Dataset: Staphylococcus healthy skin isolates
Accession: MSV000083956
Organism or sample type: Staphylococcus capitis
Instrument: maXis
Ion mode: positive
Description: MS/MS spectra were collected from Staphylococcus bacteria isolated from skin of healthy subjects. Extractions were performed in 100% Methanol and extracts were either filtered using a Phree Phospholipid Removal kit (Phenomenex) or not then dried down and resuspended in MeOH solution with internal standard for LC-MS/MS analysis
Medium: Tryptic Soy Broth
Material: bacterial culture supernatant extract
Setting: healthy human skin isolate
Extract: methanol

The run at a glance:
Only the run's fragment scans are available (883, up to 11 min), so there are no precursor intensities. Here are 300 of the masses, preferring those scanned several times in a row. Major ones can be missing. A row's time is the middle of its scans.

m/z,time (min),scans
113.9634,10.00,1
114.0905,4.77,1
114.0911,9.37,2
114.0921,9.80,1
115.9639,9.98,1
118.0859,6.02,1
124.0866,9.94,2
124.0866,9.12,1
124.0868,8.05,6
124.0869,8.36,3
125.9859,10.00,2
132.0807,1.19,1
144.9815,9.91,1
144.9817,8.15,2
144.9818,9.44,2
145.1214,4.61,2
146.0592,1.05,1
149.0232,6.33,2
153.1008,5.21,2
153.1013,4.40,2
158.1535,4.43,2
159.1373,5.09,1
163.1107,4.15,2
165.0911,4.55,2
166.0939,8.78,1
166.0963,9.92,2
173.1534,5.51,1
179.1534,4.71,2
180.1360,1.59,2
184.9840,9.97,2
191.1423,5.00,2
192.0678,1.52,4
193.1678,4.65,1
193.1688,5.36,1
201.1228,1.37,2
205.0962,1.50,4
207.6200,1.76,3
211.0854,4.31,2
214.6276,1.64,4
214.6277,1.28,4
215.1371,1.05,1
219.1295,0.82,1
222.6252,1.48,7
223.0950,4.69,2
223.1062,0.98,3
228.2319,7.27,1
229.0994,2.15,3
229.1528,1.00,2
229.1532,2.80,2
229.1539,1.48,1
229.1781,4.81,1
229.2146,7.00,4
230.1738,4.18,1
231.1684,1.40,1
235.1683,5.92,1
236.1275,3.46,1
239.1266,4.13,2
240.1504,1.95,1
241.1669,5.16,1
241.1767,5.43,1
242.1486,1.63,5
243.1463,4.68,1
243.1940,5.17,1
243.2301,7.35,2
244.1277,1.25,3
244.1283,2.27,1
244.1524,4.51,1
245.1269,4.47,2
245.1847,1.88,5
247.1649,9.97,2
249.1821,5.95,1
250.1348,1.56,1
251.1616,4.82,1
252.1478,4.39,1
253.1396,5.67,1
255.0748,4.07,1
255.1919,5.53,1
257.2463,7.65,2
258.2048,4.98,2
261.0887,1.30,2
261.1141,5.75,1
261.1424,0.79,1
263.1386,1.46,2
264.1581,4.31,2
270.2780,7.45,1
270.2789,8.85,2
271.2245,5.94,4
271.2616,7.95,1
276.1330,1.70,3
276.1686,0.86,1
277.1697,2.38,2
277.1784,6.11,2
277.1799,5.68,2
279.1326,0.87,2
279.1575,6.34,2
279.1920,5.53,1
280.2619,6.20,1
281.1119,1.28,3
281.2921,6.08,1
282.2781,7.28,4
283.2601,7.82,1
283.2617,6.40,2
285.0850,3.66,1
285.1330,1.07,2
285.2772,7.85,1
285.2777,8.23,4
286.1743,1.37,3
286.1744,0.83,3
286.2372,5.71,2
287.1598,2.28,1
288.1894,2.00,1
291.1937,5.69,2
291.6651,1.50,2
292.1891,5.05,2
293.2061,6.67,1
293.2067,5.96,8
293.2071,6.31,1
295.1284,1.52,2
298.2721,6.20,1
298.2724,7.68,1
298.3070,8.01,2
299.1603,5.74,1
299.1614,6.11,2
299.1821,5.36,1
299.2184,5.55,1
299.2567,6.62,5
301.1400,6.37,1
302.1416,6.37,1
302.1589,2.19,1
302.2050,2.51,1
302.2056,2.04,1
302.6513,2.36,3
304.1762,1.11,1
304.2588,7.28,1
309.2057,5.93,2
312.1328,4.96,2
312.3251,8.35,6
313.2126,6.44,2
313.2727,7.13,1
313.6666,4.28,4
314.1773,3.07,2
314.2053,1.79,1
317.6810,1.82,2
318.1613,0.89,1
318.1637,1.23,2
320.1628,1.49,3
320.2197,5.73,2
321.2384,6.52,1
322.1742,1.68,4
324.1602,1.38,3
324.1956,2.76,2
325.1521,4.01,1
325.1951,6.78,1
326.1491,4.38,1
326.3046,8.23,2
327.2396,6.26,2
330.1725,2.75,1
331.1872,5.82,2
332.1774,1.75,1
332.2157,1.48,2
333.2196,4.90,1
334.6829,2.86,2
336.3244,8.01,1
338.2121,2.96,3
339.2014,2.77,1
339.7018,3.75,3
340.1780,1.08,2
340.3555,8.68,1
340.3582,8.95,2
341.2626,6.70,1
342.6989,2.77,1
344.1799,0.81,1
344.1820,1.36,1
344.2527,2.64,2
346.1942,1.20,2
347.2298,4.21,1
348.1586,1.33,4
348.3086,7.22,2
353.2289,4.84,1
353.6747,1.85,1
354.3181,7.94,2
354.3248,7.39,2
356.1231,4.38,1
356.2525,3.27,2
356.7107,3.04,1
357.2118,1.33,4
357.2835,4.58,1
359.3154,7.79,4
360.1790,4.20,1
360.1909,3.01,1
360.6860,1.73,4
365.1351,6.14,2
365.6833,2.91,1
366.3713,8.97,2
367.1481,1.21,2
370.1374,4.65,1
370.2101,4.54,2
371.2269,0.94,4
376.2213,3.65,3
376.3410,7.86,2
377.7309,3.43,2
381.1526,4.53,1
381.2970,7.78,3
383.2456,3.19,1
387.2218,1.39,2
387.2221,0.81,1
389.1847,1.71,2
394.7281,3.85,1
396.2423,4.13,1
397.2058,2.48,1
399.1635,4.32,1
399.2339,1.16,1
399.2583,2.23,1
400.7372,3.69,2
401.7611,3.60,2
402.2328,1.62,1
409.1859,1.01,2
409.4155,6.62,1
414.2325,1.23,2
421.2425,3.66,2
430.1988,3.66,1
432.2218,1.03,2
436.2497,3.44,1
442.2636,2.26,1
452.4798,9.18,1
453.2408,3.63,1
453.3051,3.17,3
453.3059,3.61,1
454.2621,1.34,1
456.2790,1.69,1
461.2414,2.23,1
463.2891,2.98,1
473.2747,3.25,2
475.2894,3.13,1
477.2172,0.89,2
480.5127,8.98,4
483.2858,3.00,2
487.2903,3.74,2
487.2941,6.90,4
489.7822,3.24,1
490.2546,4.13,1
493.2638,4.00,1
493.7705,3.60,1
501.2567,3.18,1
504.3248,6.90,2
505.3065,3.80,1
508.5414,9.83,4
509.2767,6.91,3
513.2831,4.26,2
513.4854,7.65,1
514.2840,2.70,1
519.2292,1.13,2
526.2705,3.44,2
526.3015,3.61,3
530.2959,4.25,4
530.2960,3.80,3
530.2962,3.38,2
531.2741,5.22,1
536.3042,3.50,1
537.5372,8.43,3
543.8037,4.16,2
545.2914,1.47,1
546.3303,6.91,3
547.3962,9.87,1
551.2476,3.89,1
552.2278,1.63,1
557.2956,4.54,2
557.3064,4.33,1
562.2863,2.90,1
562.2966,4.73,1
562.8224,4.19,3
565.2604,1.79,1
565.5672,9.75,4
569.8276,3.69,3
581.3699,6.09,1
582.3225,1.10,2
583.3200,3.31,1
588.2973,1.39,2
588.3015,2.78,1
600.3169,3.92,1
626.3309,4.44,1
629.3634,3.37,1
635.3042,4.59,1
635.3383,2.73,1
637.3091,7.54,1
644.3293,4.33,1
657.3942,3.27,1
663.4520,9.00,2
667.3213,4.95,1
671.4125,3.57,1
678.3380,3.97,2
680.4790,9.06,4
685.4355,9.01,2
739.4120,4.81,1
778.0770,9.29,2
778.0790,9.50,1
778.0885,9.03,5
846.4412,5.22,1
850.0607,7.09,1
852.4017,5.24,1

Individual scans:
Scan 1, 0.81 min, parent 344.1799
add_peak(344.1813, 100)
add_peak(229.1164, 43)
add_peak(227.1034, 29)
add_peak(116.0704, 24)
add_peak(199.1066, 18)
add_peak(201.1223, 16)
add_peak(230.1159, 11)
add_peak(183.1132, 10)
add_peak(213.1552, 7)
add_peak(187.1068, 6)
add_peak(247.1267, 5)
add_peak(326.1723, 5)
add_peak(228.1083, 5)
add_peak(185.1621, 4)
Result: Tentatively Pro-Glu-Val, CC(C)C(NC(=O)C(CCC(=O)O)NC(=O)C1CCCN1)C(=O)O or a related isomer (C15H25N3O6, [M+H]+). Class: Carboxylic acids and derivatives.
Assigned peaks:
  m/z 344.1813 precursor
  m/z 326.1723 C15H24N3O5+ (H2O lost)
  m/z 247.1267 C10H19N2O5+ (C5H7NO lost)
  m/z 229.1164 C10H17N2O4+
  m/z 227.1034 C10H15N2O4+
  m/z 201.1223 C9H17N2O3+
  m/z 199.1066 C9H15N2O3+
  m/z 187.1068 C8H15N2O3+
  m/z 183.1132 C9H15N2O2+
  m/z 116.0704 C5H10NO2+

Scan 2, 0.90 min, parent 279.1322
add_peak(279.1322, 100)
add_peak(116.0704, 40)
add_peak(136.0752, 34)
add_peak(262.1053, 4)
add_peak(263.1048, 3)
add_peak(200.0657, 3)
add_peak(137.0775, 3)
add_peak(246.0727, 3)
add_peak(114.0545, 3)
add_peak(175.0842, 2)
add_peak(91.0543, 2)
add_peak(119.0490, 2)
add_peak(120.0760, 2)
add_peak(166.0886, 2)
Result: C14H18N2O4, [M+H]+: tyrosyl-proline or an isomer (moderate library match). NC(Cc1ccc(O)cc1)C(=O)N1CCCC1C(=O)O. Compound class: Carboxylic acids and derivatives.
Assigned peaks:
  m/z 279.1322 precursor
  m/z 263.1048 C13H15N2O4+ (CH4 lost)
  m/z 262.1053 C14H16NO4+ (NH3 lost)
  m/z 136.0752 C8H10NO+
  m/z 119.0490 C8H7O+
  m/z 116.0704 C5H10NO2+
  m/z 114.0545 C5H8NO2+
  m/z 91.0543 C7H7+

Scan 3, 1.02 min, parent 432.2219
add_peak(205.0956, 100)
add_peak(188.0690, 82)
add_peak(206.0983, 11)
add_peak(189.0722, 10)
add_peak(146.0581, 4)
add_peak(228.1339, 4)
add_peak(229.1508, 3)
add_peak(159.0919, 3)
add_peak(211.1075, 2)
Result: Tentatively CC(C)CC(NC(=O)C(N)CC(N)=O)C(=O)NC(Cc1c[nH]c2ccccc12)C(=O)O or a related isomer (C21H29N5O5, [M+H]+). Class: Polypeptides.
Chance of each structure for C21H29N5O5 [M+H]+:
  CC(C)CC(NC(=O)C(N)CC(N)=O)C(=O)NC(Cc1c[nH]c2ccccc12)C(=O)O: 23%
  CCC(C)C(NC(=O)C(N)CC(N)=O)C(=O)NC(Cc1c[nH]c2ccccc12)C(=O)O: 7%
  none of these: 70%

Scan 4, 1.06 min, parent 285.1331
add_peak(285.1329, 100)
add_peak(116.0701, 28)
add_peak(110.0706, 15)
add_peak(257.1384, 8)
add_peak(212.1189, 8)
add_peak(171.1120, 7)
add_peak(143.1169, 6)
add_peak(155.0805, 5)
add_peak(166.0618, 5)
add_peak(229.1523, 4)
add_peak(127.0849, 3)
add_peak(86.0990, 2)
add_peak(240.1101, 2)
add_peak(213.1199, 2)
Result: Tentatively CYCLO(-HIS-PHE), O=C1NC(Cc2cnc[nH]2)C(=O)NC1Cc1ccccc1 or a related isomer (C15H16N4O2, [M+H]+).
Assigned peaks:
  m/z 285.1329 precursor
  m/z 257.1384 C14H17N4O+ (CO lost)
  m/z 240.1101 C14H14N3O+ (CH3NO lost)
  m/z 212.1189 C13H14N3+ (C2H3NO2 lost)
  m/z 166.0618 C7H8N3O2+
  m/z 155.0805 C7H11N2O2+
  m/z 127.0849 C6H11N2O+
  m/z 116.0701 C5H10NO2+
  m/z 110.0706 C5H8N3+

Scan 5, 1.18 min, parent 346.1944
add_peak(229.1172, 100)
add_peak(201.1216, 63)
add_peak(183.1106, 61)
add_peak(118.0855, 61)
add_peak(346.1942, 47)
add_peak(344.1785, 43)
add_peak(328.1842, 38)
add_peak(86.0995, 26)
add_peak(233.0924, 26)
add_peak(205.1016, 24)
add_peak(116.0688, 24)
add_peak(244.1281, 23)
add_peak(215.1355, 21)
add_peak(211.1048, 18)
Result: Tentatively Glu-Val-Val, CC(C)C(NC(=O)C(NC(=O)C(N)CCC(=O)O)C(C)C)C(=O)O or a related isomer (C15H27N3O6, [M+H]+).
Chance of each structure for C15H27N3O6 [M+H]+:
  Glu-Val-Val, CC(C)C(NC(=O)C(NC(=O)C(N)CCC(=O)O)C(C)C)C(=O)O: 36%
  none of these: 64%
Assigned peaks:
  m/z 346.1942 precursor
  m/z 328.1842 C15H26N3O5+ (H2O lost)
  m/z 244.1281 C10H18N3O4+
  m/z 233.0924 C12H13N2O3+
  m/z 229.1172 C10H17N2O4+
  m/z 201.1216 C9H17N2O3+
  m/z 183.1106 C9H15N2O2+
  m/z 118.0855 C5H12NO2+
  m/z 116.0688 C5H10NO2+

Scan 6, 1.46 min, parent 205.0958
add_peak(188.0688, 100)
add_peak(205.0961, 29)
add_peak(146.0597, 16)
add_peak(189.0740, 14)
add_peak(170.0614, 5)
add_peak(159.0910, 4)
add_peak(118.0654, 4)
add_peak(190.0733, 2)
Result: [M+H]+ of Tryptophan (C11H12N2O2); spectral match. NC(Cc1c[nH]c2ccccc12)C(=O)O The spectrum does not separate it from O=C(O)CNCc1c[nH]c2ccccc12. Class: Indoles and derivatives.
Assigned peaks:
  m/z 205.0961 precursor
  m/z 188.0688 C11H10NO2+ (NH3 lost)
  m/z 170.0614 C11H8NO+ (H2O + NH3 lost)
  m/z 159.0910 C10H11N2+ (CH2O2 lost)
  m/z 146.0597 C9H8NO+ (C2H5NO lost)
  m/z 118.0654 C8H8N+ (C3H5NO2 lost)

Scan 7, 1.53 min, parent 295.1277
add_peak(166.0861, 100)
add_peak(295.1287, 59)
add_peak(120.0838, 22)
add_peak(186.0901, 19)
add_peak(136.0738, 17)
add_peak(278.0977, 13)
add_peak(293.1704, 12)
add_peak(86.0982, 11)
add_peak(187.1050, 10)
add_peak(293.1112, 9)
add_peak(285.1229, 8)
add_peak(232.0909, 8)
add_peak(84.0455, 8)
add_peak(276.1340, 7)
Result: [M+H]+ of C14H18N2O5; best candidate, uncertain: Glutamylphenylalanine, NC(CCC(=O)NC(Cc1ccccc1)C(=O)O)C(=O)O. Class: Carboxylic acids and derivatives.
Chance of each structure for C14H18N2O5 [M+H]+:
  Glutamylphenylalanine, NC(CCC(=O)NC(Cc1ccccc1)C(=O)O)C(=O)O: 58%
  none of these: 42%
Assigned peaks:
  m/z 295.1287 precursor
  m/z 186.0901 C12H12NO+
  m/z 166.0861 C9H12NO2+
  m/z 136.0738 C8H10NO+
  m/z 84.0455 C4H6NO+

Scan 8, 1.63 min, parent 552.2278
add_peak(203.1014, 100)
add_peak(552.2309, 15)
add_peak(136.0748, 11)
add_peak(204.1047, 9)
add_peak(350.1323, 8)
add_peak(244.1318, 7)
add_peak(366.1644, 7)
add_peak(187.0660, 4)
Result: Tentatively CC(NC(=O)C(N)CC(=O)O)C(=O)NC(Cc1ccc(O)cc1)C(=O)N1CCCC1C(=O)NC(CO)C(=O)O or a related isomer (C24H33N5O10, [M+H]+). Class: Polypeptides.
Assigned peaks:
  m/z 552.2309 precursor
  m/z 244.1318 C15H18NO2+
  m/z 203.1014 C8H15N2O4+
  m/z 136.0748 C8H10NO+

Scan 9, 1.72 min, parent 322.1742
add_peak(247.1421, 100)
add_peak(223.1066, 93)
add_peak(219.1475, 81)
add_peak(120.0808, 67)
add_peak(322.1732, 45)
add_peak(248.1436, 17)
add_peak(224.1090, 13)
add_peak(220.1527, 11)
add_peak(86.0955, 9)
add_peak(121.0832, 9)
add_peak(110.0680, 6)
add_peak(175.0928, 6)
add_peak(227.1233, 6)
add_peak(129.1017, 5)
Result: [M+H]+ of C16H23N3O4; probably Val-Phe-Gly, CC(C)C(N)C(=O)NC(Cc1ccccc1)C(=O)NCC(=O)O or a near isomer. Class: Polypeptides.
Assigned peaks:
  m/z 322.1732 precursor
  m/z 247.1421 C14H19N2O2+ (C2H5NO2 lost)
  m/z 223.1066 C11H15N2O3+ (C5H9NO lost)
  m/z 219.1475 C13H19N2O+
  m/z 129.1017 C6H13N2O+
  m/z 120.0808 C8H10N+
  m/z 86.0955 C5H12N+

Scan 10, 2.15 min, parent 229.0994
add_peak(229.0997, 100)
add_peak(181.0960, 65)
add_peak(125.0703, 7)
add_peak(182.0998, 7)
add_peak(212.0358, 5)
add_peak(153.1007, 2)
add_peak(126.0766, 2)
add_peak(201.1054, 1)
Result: Tentatively cyclo(methionylpropyl), CSCCC1NC(=O)C2CCCN2C1=O or a related isomer (C10H16N2O2S, [M+H]+).
Assigned peaks:
  m/z 229.0997 precursor
  m/z 181.0960 C9H13N2O2+ (CH4S lost)
  m/z 125.0703 C6H9N2O+

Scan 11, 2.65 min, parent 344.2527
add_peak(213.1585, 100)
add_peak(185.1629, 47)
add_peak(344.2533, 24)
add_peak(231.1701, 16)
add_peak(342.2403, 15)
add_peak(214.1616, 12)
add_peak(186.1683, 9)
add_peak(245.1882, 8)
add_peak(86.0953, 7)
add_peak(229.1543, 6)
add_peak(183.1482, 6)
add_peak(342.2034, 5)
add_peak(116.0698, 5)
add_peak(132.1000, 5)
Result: Tentatively Ile-Val-Leu, CCC(C)C(N)C(=O)NC(C(=O)NC(CC(C)C)C(=O)O)C(C)C or a related isomer (C17H33N3O4, [M+H]+). Class: Polypeptides.
Assigned peaks:
  m/z 344.2533 precursor
  m/z 231.1701 C11H23N2O3+
  m/z 229.1543 C11H21N2O3+
  m/z 213.1585 C11H21N2O2+
  m/z 185.1629 C10H21N2O+
  m/z 183.1482 C10H19N2O+
  m/z 132.1000 C6H14NO2+
  m/z 116.0698 C5H10NO2+
  m/z 86.0953 C5H12N+

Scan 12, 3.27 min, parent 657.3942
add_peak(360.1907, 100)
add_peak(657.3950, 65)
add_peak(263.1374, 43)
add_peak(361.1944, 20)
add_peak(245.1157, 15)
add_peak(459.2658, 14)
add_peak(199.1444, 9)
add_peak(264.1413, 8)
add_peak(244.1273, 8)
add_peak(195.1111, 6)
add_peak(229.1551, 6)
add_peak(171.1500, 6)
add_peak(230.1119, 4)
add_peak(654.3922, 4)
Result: Tentatively CC(C)C(N)C(=O)NC(C(=O)NC(C(=O)N1CCCC1C(=O)N1CCCC1C(=O)NC(Cc1ccccc1)C(=O)O)C(C)C)C(C)C or a related isomer (C34H52N6O7, [M+H]+). Class: Polypeptides.
Assigned peaks:
  m/z 657.3950 precursor
  m/z 459.2658 C23H35N6O4+
  m/z 229.1551 C11H21N2O3+
  m/z 199.1444 C10H19N2O2+
  m/z 171.1500 C9H19N2O+

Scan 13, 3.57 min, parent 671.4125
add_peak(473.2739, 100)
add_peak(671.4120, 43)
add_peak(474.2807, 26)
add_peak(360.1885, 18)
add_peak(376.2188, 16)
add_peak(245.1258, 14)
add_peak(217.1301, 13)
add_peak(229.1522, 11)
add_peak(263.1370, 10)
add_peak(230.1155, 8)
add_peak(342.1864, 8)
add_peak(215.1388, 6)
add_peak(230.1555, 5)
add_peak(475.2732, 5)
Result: Tentatively CC(C)CC(NC(=O)C(Cc1ccccc1)NC(=O)C1CCCN1C(=O)C1CCCN1C(=O)C(NC(=O)C(N)C(C)C)C(C)C)C(=O)O or a related isomer (C35H54N6O7, [M+H]+). Class: Polypeptides.
Assigned peaks:
  m/z 671.4120 precursor
  m/z 475.2732 C27H39O7+
  m/z 474.2807 C27H40NO6+
  m/z 342.1864 C24H24NO+
  m/z 229.1522 C11H21N2O3+
  m/z 217.1301 C8H17N4O3+
  m/z 215.1388 C10H19N2O3+

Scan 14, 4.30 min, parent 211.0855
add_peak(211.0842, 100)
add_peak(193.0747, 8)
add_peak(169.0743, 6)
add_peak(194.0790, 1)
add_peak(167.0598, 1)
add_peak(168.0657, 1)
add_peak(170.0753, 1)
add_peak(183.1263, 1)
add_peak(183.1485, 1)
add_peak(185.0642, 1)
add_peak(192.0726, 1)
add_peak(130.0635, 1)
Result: [M+H]+ of C13H10N2O, probably 1-acetyl beta carboline, CC(=O)c1nccc2c1[nH]c1ccccc12.
Chance of each structure for C13H10N2O [M+H]+:
  1-acetyl beta carboline, CC(=O)c1nccc2c1[nH]c1ccccc12: 71%
  1-(3H-benzo[e]benzimidazol-2-yl)ethanone, CC(=O)c1nc2c(ccc3ccccc32)[nH]1: 5%
  none of these: 24%
Assigned peaks:
  m/z 211.0842 precursor
  m/z 193.0747 C13H9N2+ (H2O lost)
  m/z 169.0743 C11H9N2+ (C2H2O lost)
  m/z 167.0598 C11H7N2+ (C2H4O lost)
  m/z 130.0635 C9H8N+ (C4H3NO lost)

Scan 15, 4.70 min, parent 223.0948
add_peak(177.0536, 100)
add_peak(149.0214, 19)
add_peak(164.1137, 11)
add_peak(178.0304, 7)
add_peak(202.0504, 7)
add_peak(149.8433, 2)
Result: [M+H]+ of C12H14O4, probably Diethyl phthalate, CCOC(=O)c1ccccc1C(=O)OCC.
Chance of each structure for C12H14O4 [M+H]+:
  Diethyl phthalate, CCOC(=O)c1ccccc1C(=O)OCC: 73%
  none of these: 27%
Assigned peaks:
  m/z 177.0536 C10H9O3+ (C2H6O lost)
  m/z 149.0214 C8H5O3+ (C4H10O lost)

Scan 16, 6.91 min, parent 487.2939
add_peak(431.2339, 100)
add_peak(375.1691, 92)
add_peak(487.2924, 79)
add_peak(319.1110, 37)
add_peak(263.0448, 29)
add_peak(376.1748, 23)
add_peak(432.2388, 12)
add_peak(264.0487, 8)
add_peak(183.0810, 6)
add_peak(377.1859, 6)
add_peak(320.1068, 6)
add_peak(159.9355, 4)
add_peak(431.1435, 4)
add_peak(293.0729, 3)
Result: [M+H]+ of C29H43O4P; best candidate, uncertain: CC(C)(C)c1cc2c(c(C(C)(C)C)c1)OP(=O)(O)Oc1c(cc(C(C)(C)C)cc1C(C)(C)C)C2. Class: Organic phosphoric acids and derivatives.
Chance of each structure for C29H43O4P [M+H]+:
  CC(C)(C)c1cc2c(c(C(C)(C)C)c1)OP(=O)(O)Oc1c(cc(C(C)(C)C)cc1C(C)(C)C)C2: 55%
  COP1(=O)Oc2c(cc(C(C)(C)C)cc2C(C)(C)C)-c2cc(C(C)(C)C)cc(C(C)(C)C)c2O1: 3%
  CC(C)(C)c1cc(C(C)(C)C)c2cc1Cc1cc(c(C(C)(C)C)cc1C(C)(C)C)OP(=O)(O)O2: 3%
  none of these: 39%
Assigned peaks:
  m/z 487.2924 precursor
  m/z 431.2339 C25H36O4P+ (C4H8 lost)
  m/z 377.1859 C21H30O4P+
  m/z 375.1691 C21H28O4P+
  m/z 319.1110 C17H20O4P+
  m/z 263.0448 C13H12O4P+
  m/z 183.0810 C13H11O+

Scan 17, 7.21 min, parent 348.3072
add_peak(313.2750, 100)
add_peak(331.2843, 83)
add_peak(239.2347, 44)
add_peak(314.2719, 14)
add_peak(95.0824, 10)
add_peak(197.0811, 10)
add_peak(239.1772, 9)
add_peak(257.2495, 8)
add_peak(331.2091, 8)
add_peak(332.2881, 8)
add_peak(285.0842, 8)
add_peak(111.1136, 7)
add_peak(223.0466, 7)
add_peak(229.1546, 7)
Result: Likely the lipid MG 16:0 (C19H38O4, [M+NH4]+).
Assigned peaks:
  m/z 331.2843 C19H39O4+ (NH3 lost)
  m/z 314.2719 C18H36NO3+
  m/z 313.2750 C19H37O3+ (H2O + NH3 lost)
  m/z 257.2495 C16H33O2+ (C3H9NO2 lost)
  m/z 239.2347 C16H31O+

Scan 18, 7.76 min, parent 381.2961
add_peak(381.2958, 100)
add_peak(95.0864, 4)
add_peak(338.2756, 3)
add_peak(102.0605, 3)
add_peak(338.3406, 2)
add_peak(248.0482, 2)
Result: Likely the lipid MG 18:0 (C21H42O4, [M+Na]+). Another ion of the same compound would help confirm this.
Assigned peaks:
  m/z 381.2958 precursor
  m/z 95.0864 C7H11+

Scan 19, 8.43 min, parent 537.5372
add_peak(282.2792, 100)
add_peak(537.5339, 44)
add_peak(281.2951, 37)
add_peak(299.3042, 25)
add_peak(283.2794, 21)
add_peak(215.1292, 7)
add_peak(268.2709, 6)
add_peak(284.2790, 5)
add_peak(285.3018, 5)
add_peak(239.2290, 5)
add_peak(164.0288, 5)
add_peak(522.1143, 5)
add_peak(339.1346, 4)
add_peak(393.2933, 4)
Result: Tentatively N-[2-(hexadecanoylamino)ethyl]hexadecanamide, CCCCCCCCCCCCCCCC(=O)NCCNC(=O)CCCCCCCCCCCCCCC or a related isomer (C34H68N2O2, [M+H]+). Class: Fatty Acyls.
Assigned peaks:
  m/z 537.5339 precursor
  m/z 299.3042 C18H39N2O+
  m/z 282.2792 C18H36NO+
  m/z 281.2951 C18H37N2+

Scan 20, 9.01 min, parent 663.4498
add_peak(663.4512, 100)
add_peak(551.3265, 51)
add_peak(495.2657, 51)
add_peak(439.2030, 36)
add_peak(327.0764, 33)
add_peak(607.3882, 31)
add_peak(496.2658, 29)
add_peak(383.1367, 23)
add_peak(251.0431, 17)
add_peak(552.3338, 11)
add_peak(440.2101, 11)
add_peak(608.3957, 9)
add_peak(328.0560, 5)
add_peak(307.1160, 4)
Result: C42H63O4P, [M+H]+: Tris(2,4-di-tert-butylphenyl)phosphate or an isomer (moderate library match). CC(C)(C)c1ccc(OP(=O)(Oc2ccc(C(C)(C)C)cc2C(C)(C)C)Oc2ccc(C(C)(C)C)cc2C(C)(C)C)c(C(C)(C)C)c1. Belongs to Organic acids and derivatives > Organic phosphoric acids and derivatives.
Assigned peaks:
  m/z 663.4512 precursor
  m/z 607.3882 C38H56O4P+ (C4H8 lost)
  m/z 551.3265 C34H48O4P+
  m/z 495.2657 C30H40O4P+
  m/z 439.2030 C26H32O4P+
  m/z 383.1367 C22H24O4P+

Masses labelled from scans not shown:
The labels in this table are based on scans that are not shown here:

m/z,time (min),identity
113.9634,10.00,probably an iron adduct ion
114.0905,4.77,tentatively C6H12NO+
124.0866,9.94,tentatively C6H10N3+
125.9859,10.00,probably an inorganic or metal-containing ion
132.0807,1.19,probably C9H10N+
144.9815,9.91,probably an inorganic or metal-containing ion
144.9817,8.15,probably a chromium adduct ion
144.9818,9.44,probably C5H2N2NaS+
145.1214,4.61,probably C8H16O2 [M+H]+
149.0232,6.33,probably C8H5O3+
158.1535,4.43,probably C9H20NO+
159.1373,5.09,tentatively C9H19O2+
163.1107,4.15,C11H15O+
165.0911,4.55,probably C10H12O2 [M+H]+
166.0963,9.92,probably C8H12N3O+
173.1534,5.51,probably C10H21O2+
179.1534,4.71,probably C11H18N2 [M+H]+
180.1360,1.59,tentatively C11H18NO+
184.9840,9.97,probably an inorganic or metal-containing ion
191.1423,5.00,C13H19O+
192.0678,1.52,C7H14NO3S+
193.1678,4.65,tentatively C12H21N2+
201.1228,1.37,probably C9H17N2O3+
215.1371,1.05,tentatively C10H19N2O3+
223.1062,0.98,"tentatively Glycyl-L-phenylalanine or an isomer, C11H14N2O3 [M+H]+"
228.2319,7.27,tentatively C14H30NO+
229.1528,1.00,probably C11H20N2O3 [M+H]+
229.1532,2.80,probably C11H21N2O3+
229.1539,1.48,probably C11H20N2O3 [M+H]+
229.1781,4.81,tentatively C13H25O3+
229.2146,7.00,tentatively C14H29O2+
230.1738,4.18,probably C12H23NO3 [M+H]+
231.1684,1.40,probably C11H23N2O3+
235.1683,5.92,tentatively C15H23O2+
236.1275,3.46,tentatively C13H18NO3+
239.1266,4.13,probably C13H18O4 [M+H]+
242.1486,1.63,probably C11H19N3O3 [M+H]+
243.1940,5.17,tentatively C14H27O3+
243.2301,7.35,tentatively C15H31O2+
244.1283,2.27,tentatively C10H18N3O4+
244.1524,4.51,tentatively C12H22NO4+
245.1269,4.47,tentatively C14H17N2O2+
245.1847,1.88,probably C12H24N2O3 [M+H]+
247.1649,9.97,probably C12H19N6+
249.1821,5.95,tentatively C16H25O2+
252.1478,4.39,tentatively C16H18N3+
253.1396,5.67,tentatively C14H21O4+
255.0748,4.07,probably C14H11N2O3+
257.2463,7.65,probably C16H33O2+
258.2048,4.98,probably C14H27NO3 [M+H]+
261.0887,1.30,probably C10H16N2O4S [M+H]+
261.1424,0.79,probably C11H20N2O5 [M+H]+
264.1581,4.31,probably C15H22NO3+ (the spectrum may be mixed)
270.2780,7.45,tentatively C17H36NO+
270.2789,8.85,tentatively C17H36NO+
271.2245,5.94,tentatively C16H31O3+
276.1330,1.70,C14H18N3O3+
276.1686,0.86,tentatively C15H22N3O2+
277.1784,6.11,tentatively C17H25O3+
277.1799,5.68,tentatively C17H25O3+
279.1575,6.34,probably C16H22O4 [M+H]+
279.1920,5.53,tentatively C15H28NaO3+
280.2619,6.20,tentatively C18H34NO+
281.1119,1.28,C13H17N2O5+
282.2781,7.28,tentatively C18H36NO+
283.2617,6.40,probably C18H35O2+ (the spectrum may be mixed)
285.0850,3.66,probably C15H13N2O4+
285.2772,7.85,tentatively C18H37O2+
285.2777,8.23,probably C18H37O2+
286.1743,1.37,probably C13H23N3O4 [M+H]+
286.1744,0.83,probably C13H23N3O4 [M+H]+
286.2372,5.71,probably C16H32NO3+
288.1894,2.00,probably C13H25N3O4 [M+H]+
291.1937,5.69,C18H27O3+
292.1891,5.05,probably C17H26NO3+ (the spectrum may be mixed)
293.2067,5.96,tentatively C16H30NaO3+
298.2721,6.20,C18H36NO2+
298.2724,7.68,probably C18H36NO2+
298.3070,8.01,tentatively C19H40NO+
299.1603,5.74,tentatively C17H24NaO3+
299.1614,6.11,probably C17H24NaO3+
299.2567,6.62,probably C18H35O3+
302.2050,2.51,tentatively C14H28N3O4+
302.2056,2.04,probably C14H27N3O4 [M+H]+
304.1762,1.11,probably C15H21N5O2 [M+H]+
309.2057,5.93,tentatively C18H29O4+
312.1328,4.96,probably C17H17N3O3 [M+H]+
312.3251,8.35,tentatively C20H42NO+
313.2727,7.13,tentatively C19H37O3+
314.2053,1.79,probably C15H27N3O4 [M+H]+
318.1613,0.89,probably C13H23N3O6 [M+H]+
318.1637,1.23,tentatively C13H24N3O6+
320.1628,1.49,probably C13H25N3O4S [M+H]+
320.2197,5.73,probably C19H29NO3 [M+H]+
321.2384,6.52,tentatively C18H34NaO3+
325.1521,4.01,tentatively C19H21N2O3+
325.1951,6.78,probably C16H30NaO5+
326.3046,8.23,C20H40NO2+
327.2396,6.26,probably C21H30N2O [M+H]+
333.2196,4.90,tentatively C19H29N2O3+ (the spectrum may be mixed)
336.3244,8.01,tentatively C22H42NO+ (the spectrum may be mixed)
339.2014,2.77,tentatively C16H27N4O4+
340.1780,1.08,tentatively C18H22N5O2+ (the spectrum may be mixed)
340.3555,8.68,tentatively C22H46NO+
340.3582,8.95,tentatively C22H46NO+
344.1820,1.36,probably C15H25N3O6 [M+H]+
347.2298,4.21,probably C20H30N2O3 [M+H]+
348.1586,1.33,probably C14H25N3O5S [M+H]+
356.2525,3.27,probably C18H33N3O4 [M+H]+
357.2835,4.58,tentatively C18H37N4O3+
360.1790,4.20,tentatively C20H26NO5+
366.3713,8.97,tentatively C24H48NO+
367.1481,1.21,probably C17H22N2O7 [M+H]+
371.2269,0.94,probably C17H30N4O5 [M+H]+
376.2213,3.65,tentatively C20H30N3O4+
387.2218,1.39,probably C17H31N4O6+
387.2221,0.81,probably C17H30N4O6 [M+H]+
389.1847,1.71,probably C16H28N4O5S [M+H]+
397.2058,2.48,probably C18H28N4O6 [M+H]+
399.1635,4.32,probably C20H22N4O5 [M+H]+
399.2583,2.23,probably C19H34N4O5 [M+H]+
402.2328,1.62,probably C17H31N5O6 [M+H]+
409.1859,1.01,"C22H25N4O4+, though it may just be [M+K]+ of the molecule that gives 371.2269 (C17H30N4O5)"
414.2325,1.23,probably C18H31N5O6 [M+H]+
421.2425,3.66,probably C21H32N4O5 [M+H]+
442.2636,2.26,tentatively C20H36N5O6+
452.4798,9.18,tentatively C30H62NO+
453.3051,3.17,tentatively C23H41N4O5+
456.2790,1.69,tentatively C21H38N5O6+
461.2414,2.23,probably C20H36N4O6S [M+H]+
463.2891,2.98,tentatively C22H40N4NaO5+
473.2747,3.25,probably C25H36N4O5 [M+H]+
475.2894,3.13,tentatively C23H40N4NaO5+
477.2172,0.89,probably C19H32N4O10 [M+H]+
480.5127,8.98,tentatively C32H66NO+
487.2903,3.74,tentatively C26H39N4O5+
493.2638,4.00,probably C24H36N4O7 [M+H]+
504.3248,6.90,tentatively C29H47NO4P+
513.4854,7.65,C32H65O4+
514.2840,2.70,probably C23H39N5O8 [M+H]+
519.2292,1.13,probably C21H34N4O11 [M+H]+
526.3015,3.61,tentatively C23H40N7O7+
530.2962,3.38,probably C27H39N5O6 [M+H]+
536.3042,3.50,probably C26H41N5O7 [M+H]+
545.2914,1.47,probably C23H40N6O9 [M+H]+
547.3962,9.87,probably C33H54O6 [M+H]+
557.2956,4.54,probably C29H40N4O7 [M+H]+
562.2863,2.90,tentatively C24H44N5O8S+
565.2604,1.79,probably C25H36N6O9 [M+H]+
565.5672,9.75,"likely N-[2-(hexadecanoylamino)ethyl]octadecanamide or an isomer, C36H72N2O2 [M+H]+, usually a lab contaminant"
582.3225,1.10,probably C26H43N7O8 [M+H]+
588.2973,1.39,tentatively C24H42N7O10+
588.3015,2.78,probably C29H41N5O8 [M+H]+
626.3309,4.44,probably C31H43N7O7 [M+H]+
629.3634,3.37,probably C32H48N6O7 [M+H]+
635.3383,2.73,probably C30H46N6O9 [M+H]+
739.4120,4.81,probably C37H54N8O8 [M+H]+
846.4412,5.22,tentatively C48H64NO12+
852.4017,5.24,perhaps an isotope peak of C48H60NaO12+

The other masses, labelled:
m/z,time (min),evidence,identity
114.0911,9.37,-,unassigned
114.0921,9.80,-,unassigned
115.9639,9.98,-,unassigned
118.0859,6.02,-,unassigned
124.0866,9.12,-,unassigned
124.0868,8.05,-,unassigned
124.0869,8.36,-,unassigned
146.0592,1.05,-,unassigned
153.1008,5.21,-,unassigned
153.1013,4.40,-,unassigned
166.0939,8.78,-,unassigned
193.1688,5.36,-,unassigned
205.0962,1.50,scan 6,"putatively Tryptophan or an isomer, C11H12N2O2 [M+H]+"
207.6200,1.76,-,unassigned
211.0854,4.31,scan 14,"likely 1-acetyl beta carboline, C13H10N2O [M+H]+"
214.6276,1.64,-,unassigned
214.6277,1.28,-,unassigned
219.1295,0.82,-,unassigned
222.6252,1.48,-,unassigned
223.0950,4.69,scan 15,"likely Diethyl phthalate, C12H14O4 [M+H]+, usually a lab contaminant"
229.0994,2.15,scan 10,"tentatively cyclo(methionylpropyl) or an isomer, C10H16N2O2S [M+H]+"
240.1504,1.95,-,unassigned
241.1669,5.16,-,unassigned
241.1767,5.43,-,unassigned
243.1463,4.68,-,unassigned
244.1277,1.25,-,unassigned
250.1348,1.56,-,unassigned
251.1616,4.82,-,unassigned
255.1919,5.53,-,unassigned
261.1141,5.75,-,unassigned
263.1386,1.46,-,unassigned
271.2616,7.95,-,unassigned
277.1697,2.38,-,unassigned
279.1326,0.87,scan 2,"tentatively tyrosyl-proline or an isomer, C14H18N2O4 [M+H]+"
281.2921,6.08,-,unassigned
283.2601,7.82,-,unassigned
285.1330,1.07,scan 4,"tentatively CYCLO(-HIS-PHE) or an isomer, C15H16N4O2 [M+H]+"
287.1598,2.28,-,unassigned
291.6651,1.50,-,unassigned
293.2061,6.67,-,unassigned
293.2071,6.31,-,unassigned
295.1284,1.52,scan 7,"tentatively Glutamylphenylalanine, C14H18N2O5 [M+H]+"
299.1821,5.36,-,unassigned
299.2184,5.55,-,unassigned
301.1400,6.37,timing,probably [M+Na]+ of the molecule that gives 279.1575 (C16H22O4)
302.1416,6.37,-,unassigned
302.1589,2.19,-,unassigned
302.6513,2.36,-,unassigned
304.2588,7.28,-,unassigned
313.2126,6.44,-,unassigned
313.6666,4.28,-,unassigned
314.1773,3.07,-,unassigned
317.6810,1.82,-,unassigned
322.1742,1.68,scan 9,"likely Val-Phe-Gly or an isomer, C16H23N3O4 [M+H]+"
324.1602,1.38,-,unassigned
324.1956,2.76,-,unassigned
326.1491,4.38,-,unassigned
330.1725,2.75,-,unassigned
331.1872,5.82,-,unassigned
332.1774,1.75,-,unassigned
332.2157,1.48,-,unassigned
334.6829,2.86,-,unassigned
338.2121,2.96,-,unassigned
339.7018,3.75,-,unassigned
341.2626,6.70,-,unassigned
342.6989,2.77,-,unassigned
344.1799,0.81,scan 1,"tentatively Pro-Glu-Val or an isomer, C15H25N3O6 [M+H]+"
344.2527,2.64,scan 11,"tentatively Ile-Val-Leu or an isomer, C17H33N3O4 [M+H]+"
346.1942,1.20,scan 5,"tentatively Glu-Val-Val or an isomer, C15H27N3O6 [M+H]+"
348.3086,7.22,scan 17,"likely MG 16:0, C19H38O4 [M+NH4]+"
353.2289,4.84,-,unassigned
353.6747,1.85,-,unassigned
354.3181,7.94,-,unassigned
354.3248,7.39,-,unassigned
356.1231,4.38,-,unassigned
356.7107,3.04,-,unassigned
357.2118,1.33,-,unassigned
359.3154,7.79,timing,probably [M+H]+ of the molecule that gives 381.2970 (likely MG 18:0)
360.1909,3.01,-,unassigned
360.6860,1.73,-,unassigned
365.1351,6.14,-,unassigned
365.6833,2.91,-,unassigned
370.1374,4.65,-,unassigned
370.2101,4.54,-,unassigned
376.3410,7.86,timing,probably [M+NH4]+ of the molecule that gives 381.2970 (likely MG 18:0)
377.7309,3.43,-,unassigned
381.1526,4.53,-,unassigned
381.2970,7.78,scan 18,"likely MG 18:0, C21H42O4 [M+Na]+"
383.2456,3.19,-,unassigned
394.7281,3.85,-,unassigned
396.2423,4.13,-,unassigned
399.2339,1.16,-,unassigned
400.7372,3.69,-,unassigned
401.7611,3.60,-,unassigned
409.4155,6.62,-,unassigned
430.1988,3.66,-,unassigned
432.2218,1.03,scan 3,"tentatively CC(C)CC(NC(=O)C(N)CC(N)=O)C(=O)NC(Cc1c[nH]c2ccccc12)C(=O)O or an isomer, C21H29N5O5 [M+H]+"
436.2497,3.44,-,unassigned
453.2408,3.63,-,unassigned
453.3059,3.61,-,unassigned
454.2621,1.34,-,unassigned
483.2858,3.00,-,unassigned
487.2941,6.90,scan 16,"tentatively CC(C)(C)c1cc2c(c(C(C)(C)C)c1)OP(=O)(O)Oc1c(cc(C(C)(C)C)cc1C(C)(C)C)C2, C29H43O4P [M+H]+, usually a lab contaminant"
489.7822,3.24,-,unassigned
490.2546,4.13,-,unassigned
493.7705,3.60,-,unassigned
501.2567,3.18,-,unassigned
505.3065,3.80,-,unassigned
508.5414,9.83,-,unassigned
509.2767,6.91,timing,"probably [M+Na]+ of the molecule that gives 487.2941 (C29H43O4P), usually a lab contaminant"
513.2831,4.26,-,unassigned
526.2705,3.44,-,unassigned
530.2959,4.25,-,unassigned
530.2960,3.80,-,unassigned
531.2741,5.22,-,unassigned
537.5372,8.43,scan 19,"tentatively N-[2-(hexadecanoylamino)ethyl]hexadecanamide or an isomer, C34H68N2O2 [M+H]+, usually a lab contaminant"
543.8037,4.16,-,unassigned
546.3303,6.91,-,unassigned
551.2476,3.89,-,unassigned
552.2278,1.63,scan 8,"tentatively CC(NC(=O)C(N)CC(=O)O)C(=O)NC(Cc1ccc(O)cc1)C(=O)N1CCCC1C(=O)NC(CO)C(=O)O or an isomer, C24H33N5O10 [M+H]+"
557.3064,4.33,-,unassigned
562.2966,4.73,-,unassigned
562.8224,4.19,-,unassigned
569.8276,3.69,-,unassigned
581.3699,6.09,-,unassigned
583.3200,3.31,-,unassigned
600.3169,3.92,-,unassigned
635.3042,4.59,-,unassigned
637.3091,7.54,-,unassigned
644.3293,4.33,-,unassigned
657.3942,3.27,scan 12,"tentatively CC(C)C(N)C(=O)NC(C(=O)NC(C(=O)N1CCCC1C(=O)N1CCCC1C(=O)NC(Cc1ccccc1)C(=O)O)C(C)C)C(C)C or an isomer, C34H52N6O7 [M+H]+"
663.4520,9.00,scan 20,"tentatively Tris(2,4-di-tert-butylphenyl)phosphate or an isomer, C42H63O4P [M+H]+, usually a lab contaminant"
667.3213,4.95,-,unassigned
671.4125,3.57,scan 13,"tentatively CC(C)CC(NC(=O)C(Cc1ccccc1)NC(=O)C1CCCN1C(=O)C1CCCN1C(=O)C(NC(=O)C(N)C(C)C)C(C)C)C(=O)O or an isomer, C35H54N6O7 [M+H]+"
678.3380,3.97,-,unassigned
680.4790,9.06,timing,"probably [M+NH4]+ of the molecule that gives 663.4520 (tentatively Tris(2,4-di-tert-butylphenyl)phosphate or an isomer), usually a lab contaminant"
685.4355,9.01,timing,"probably [M+Na]+ of the molecule that gives 663.4520 (tentatively Tris(2,4-di-tert-butylphenyl)phosphate or an isomer), usually a lab contaminant"
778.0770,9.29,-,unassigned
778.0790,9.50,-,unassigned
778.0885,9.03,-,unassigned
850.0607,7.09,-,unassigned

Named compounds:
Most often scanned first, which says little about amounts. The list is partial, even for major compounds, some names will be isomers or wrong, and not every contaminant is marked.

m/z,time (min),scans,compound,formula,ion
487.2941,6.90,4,"tentatively CC(C)(C)c1cc2c(c(C(C)(C)C)c1)OP(=O)(O)Oc1c(cc(C(C)(C)C)cc1C(C)(C)C)C2, usually a lab contaminant",C29H43O4P,[M+H]+
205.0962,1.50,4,putatively Tryptophan or an isomer,C11H12N2O2,[M+H]+
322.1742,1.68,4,likely Val-Phe-Gly or an isomer,C16H23N3O4,[M+H]+
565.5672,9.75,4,"likely N-[2-(hexadecanoylamino)ethyl]octadecanamide or an isomer, usually a lab contaminant",C36H72N2O2,[M+H]+
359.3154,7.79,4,likely MG 18:0,C21H42O4,probably [M+H]+
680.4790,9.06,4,"tentatively Tris(2,4-di-tert-butylphenyl)phosphate or an isomer, usually a lab contaminant",C42H63O4P,probably [M+NH4]+
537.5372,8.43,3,"tentatively N-[2-(hexadecanoylamino)ethyl]hexadecanamide or an isomer, usually a lab contaminant",C34H68N2O2,[M+H]+
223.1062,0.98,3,tentatively Glycyl-L-phenylalanine or an isomer,C11H14N2O3,[M+H]+
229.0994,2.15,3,tentatively cyclo(methionylpropyl) or an isomer,C10H16N2O2S,[M+H]+
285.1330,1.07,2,tentatively CYCLO(-HIS-PHE) or an isomer,C15H16N4O2,[M+H]+
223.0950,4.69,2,"likely Diethyl phthalate, usually a lab contaminant",C12H14O4,[M+H]+
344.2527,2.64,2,tentatively Ile-Val-Leu or an isomer,C17H33N3O4,[M+H]+
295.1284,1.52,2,tentatively Glutamylphenylalanine,C14H18N2O5,[M+H]+
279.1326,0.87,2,tentatively tyrosyl-proline or an isomer,C14H18N2O4,[M+H]+
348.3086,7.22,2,likely MG 16:0,C19H38O4,[M+NH4]+
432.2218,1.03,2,tentatively CC(C)CC(NC(=O)C(N)CC(N)=O)C(=O)NC(Cc1c[nH]c2ccccc12)C(=O)O or an isomer,C21H29N5O5,[M+H]+
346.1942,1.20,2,tentatively Glu-Val-Val or an isomer,C15H27N3O6,[M+H]+
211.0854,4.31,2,likely 1-acetyl beta carboline,C13H10N2O,[M+H]+
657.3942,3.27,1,tentatively CC(C)C(N)C(=O)NC(C(=O)NC(C(=O)N1CCCC1C(=O)N1CCCC1C(=O)NC(Cc1ccccc1)C(=O)O)C(C)C)C(C)C or an isomer,C34H52N6O7,[M+H]+
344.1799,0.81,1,tentatively Pro-Glu-Val or an isomer,C15H25N3O6,[M+H]+
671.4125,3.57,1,tentatively CC(C)CC(NC(=O)C(Cc1ccccc1)NC(=O)C1CCCN1C(=O)C1CCCN1C(=O)C(NC(=O)C(N)C(C)C)C(C)C)C(=O)O or an isomer,C35H54N6O7,[M+H]+
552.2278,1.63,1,tentatively CC(NC(=O)C(N)CC(=O)O)C(=O)NC(Cc1ccc(O)cc1)C(=O)N1CCCC1C(=O)NC(CO)C(=O)O or an isomer,C24H33N5O10,[M+H]+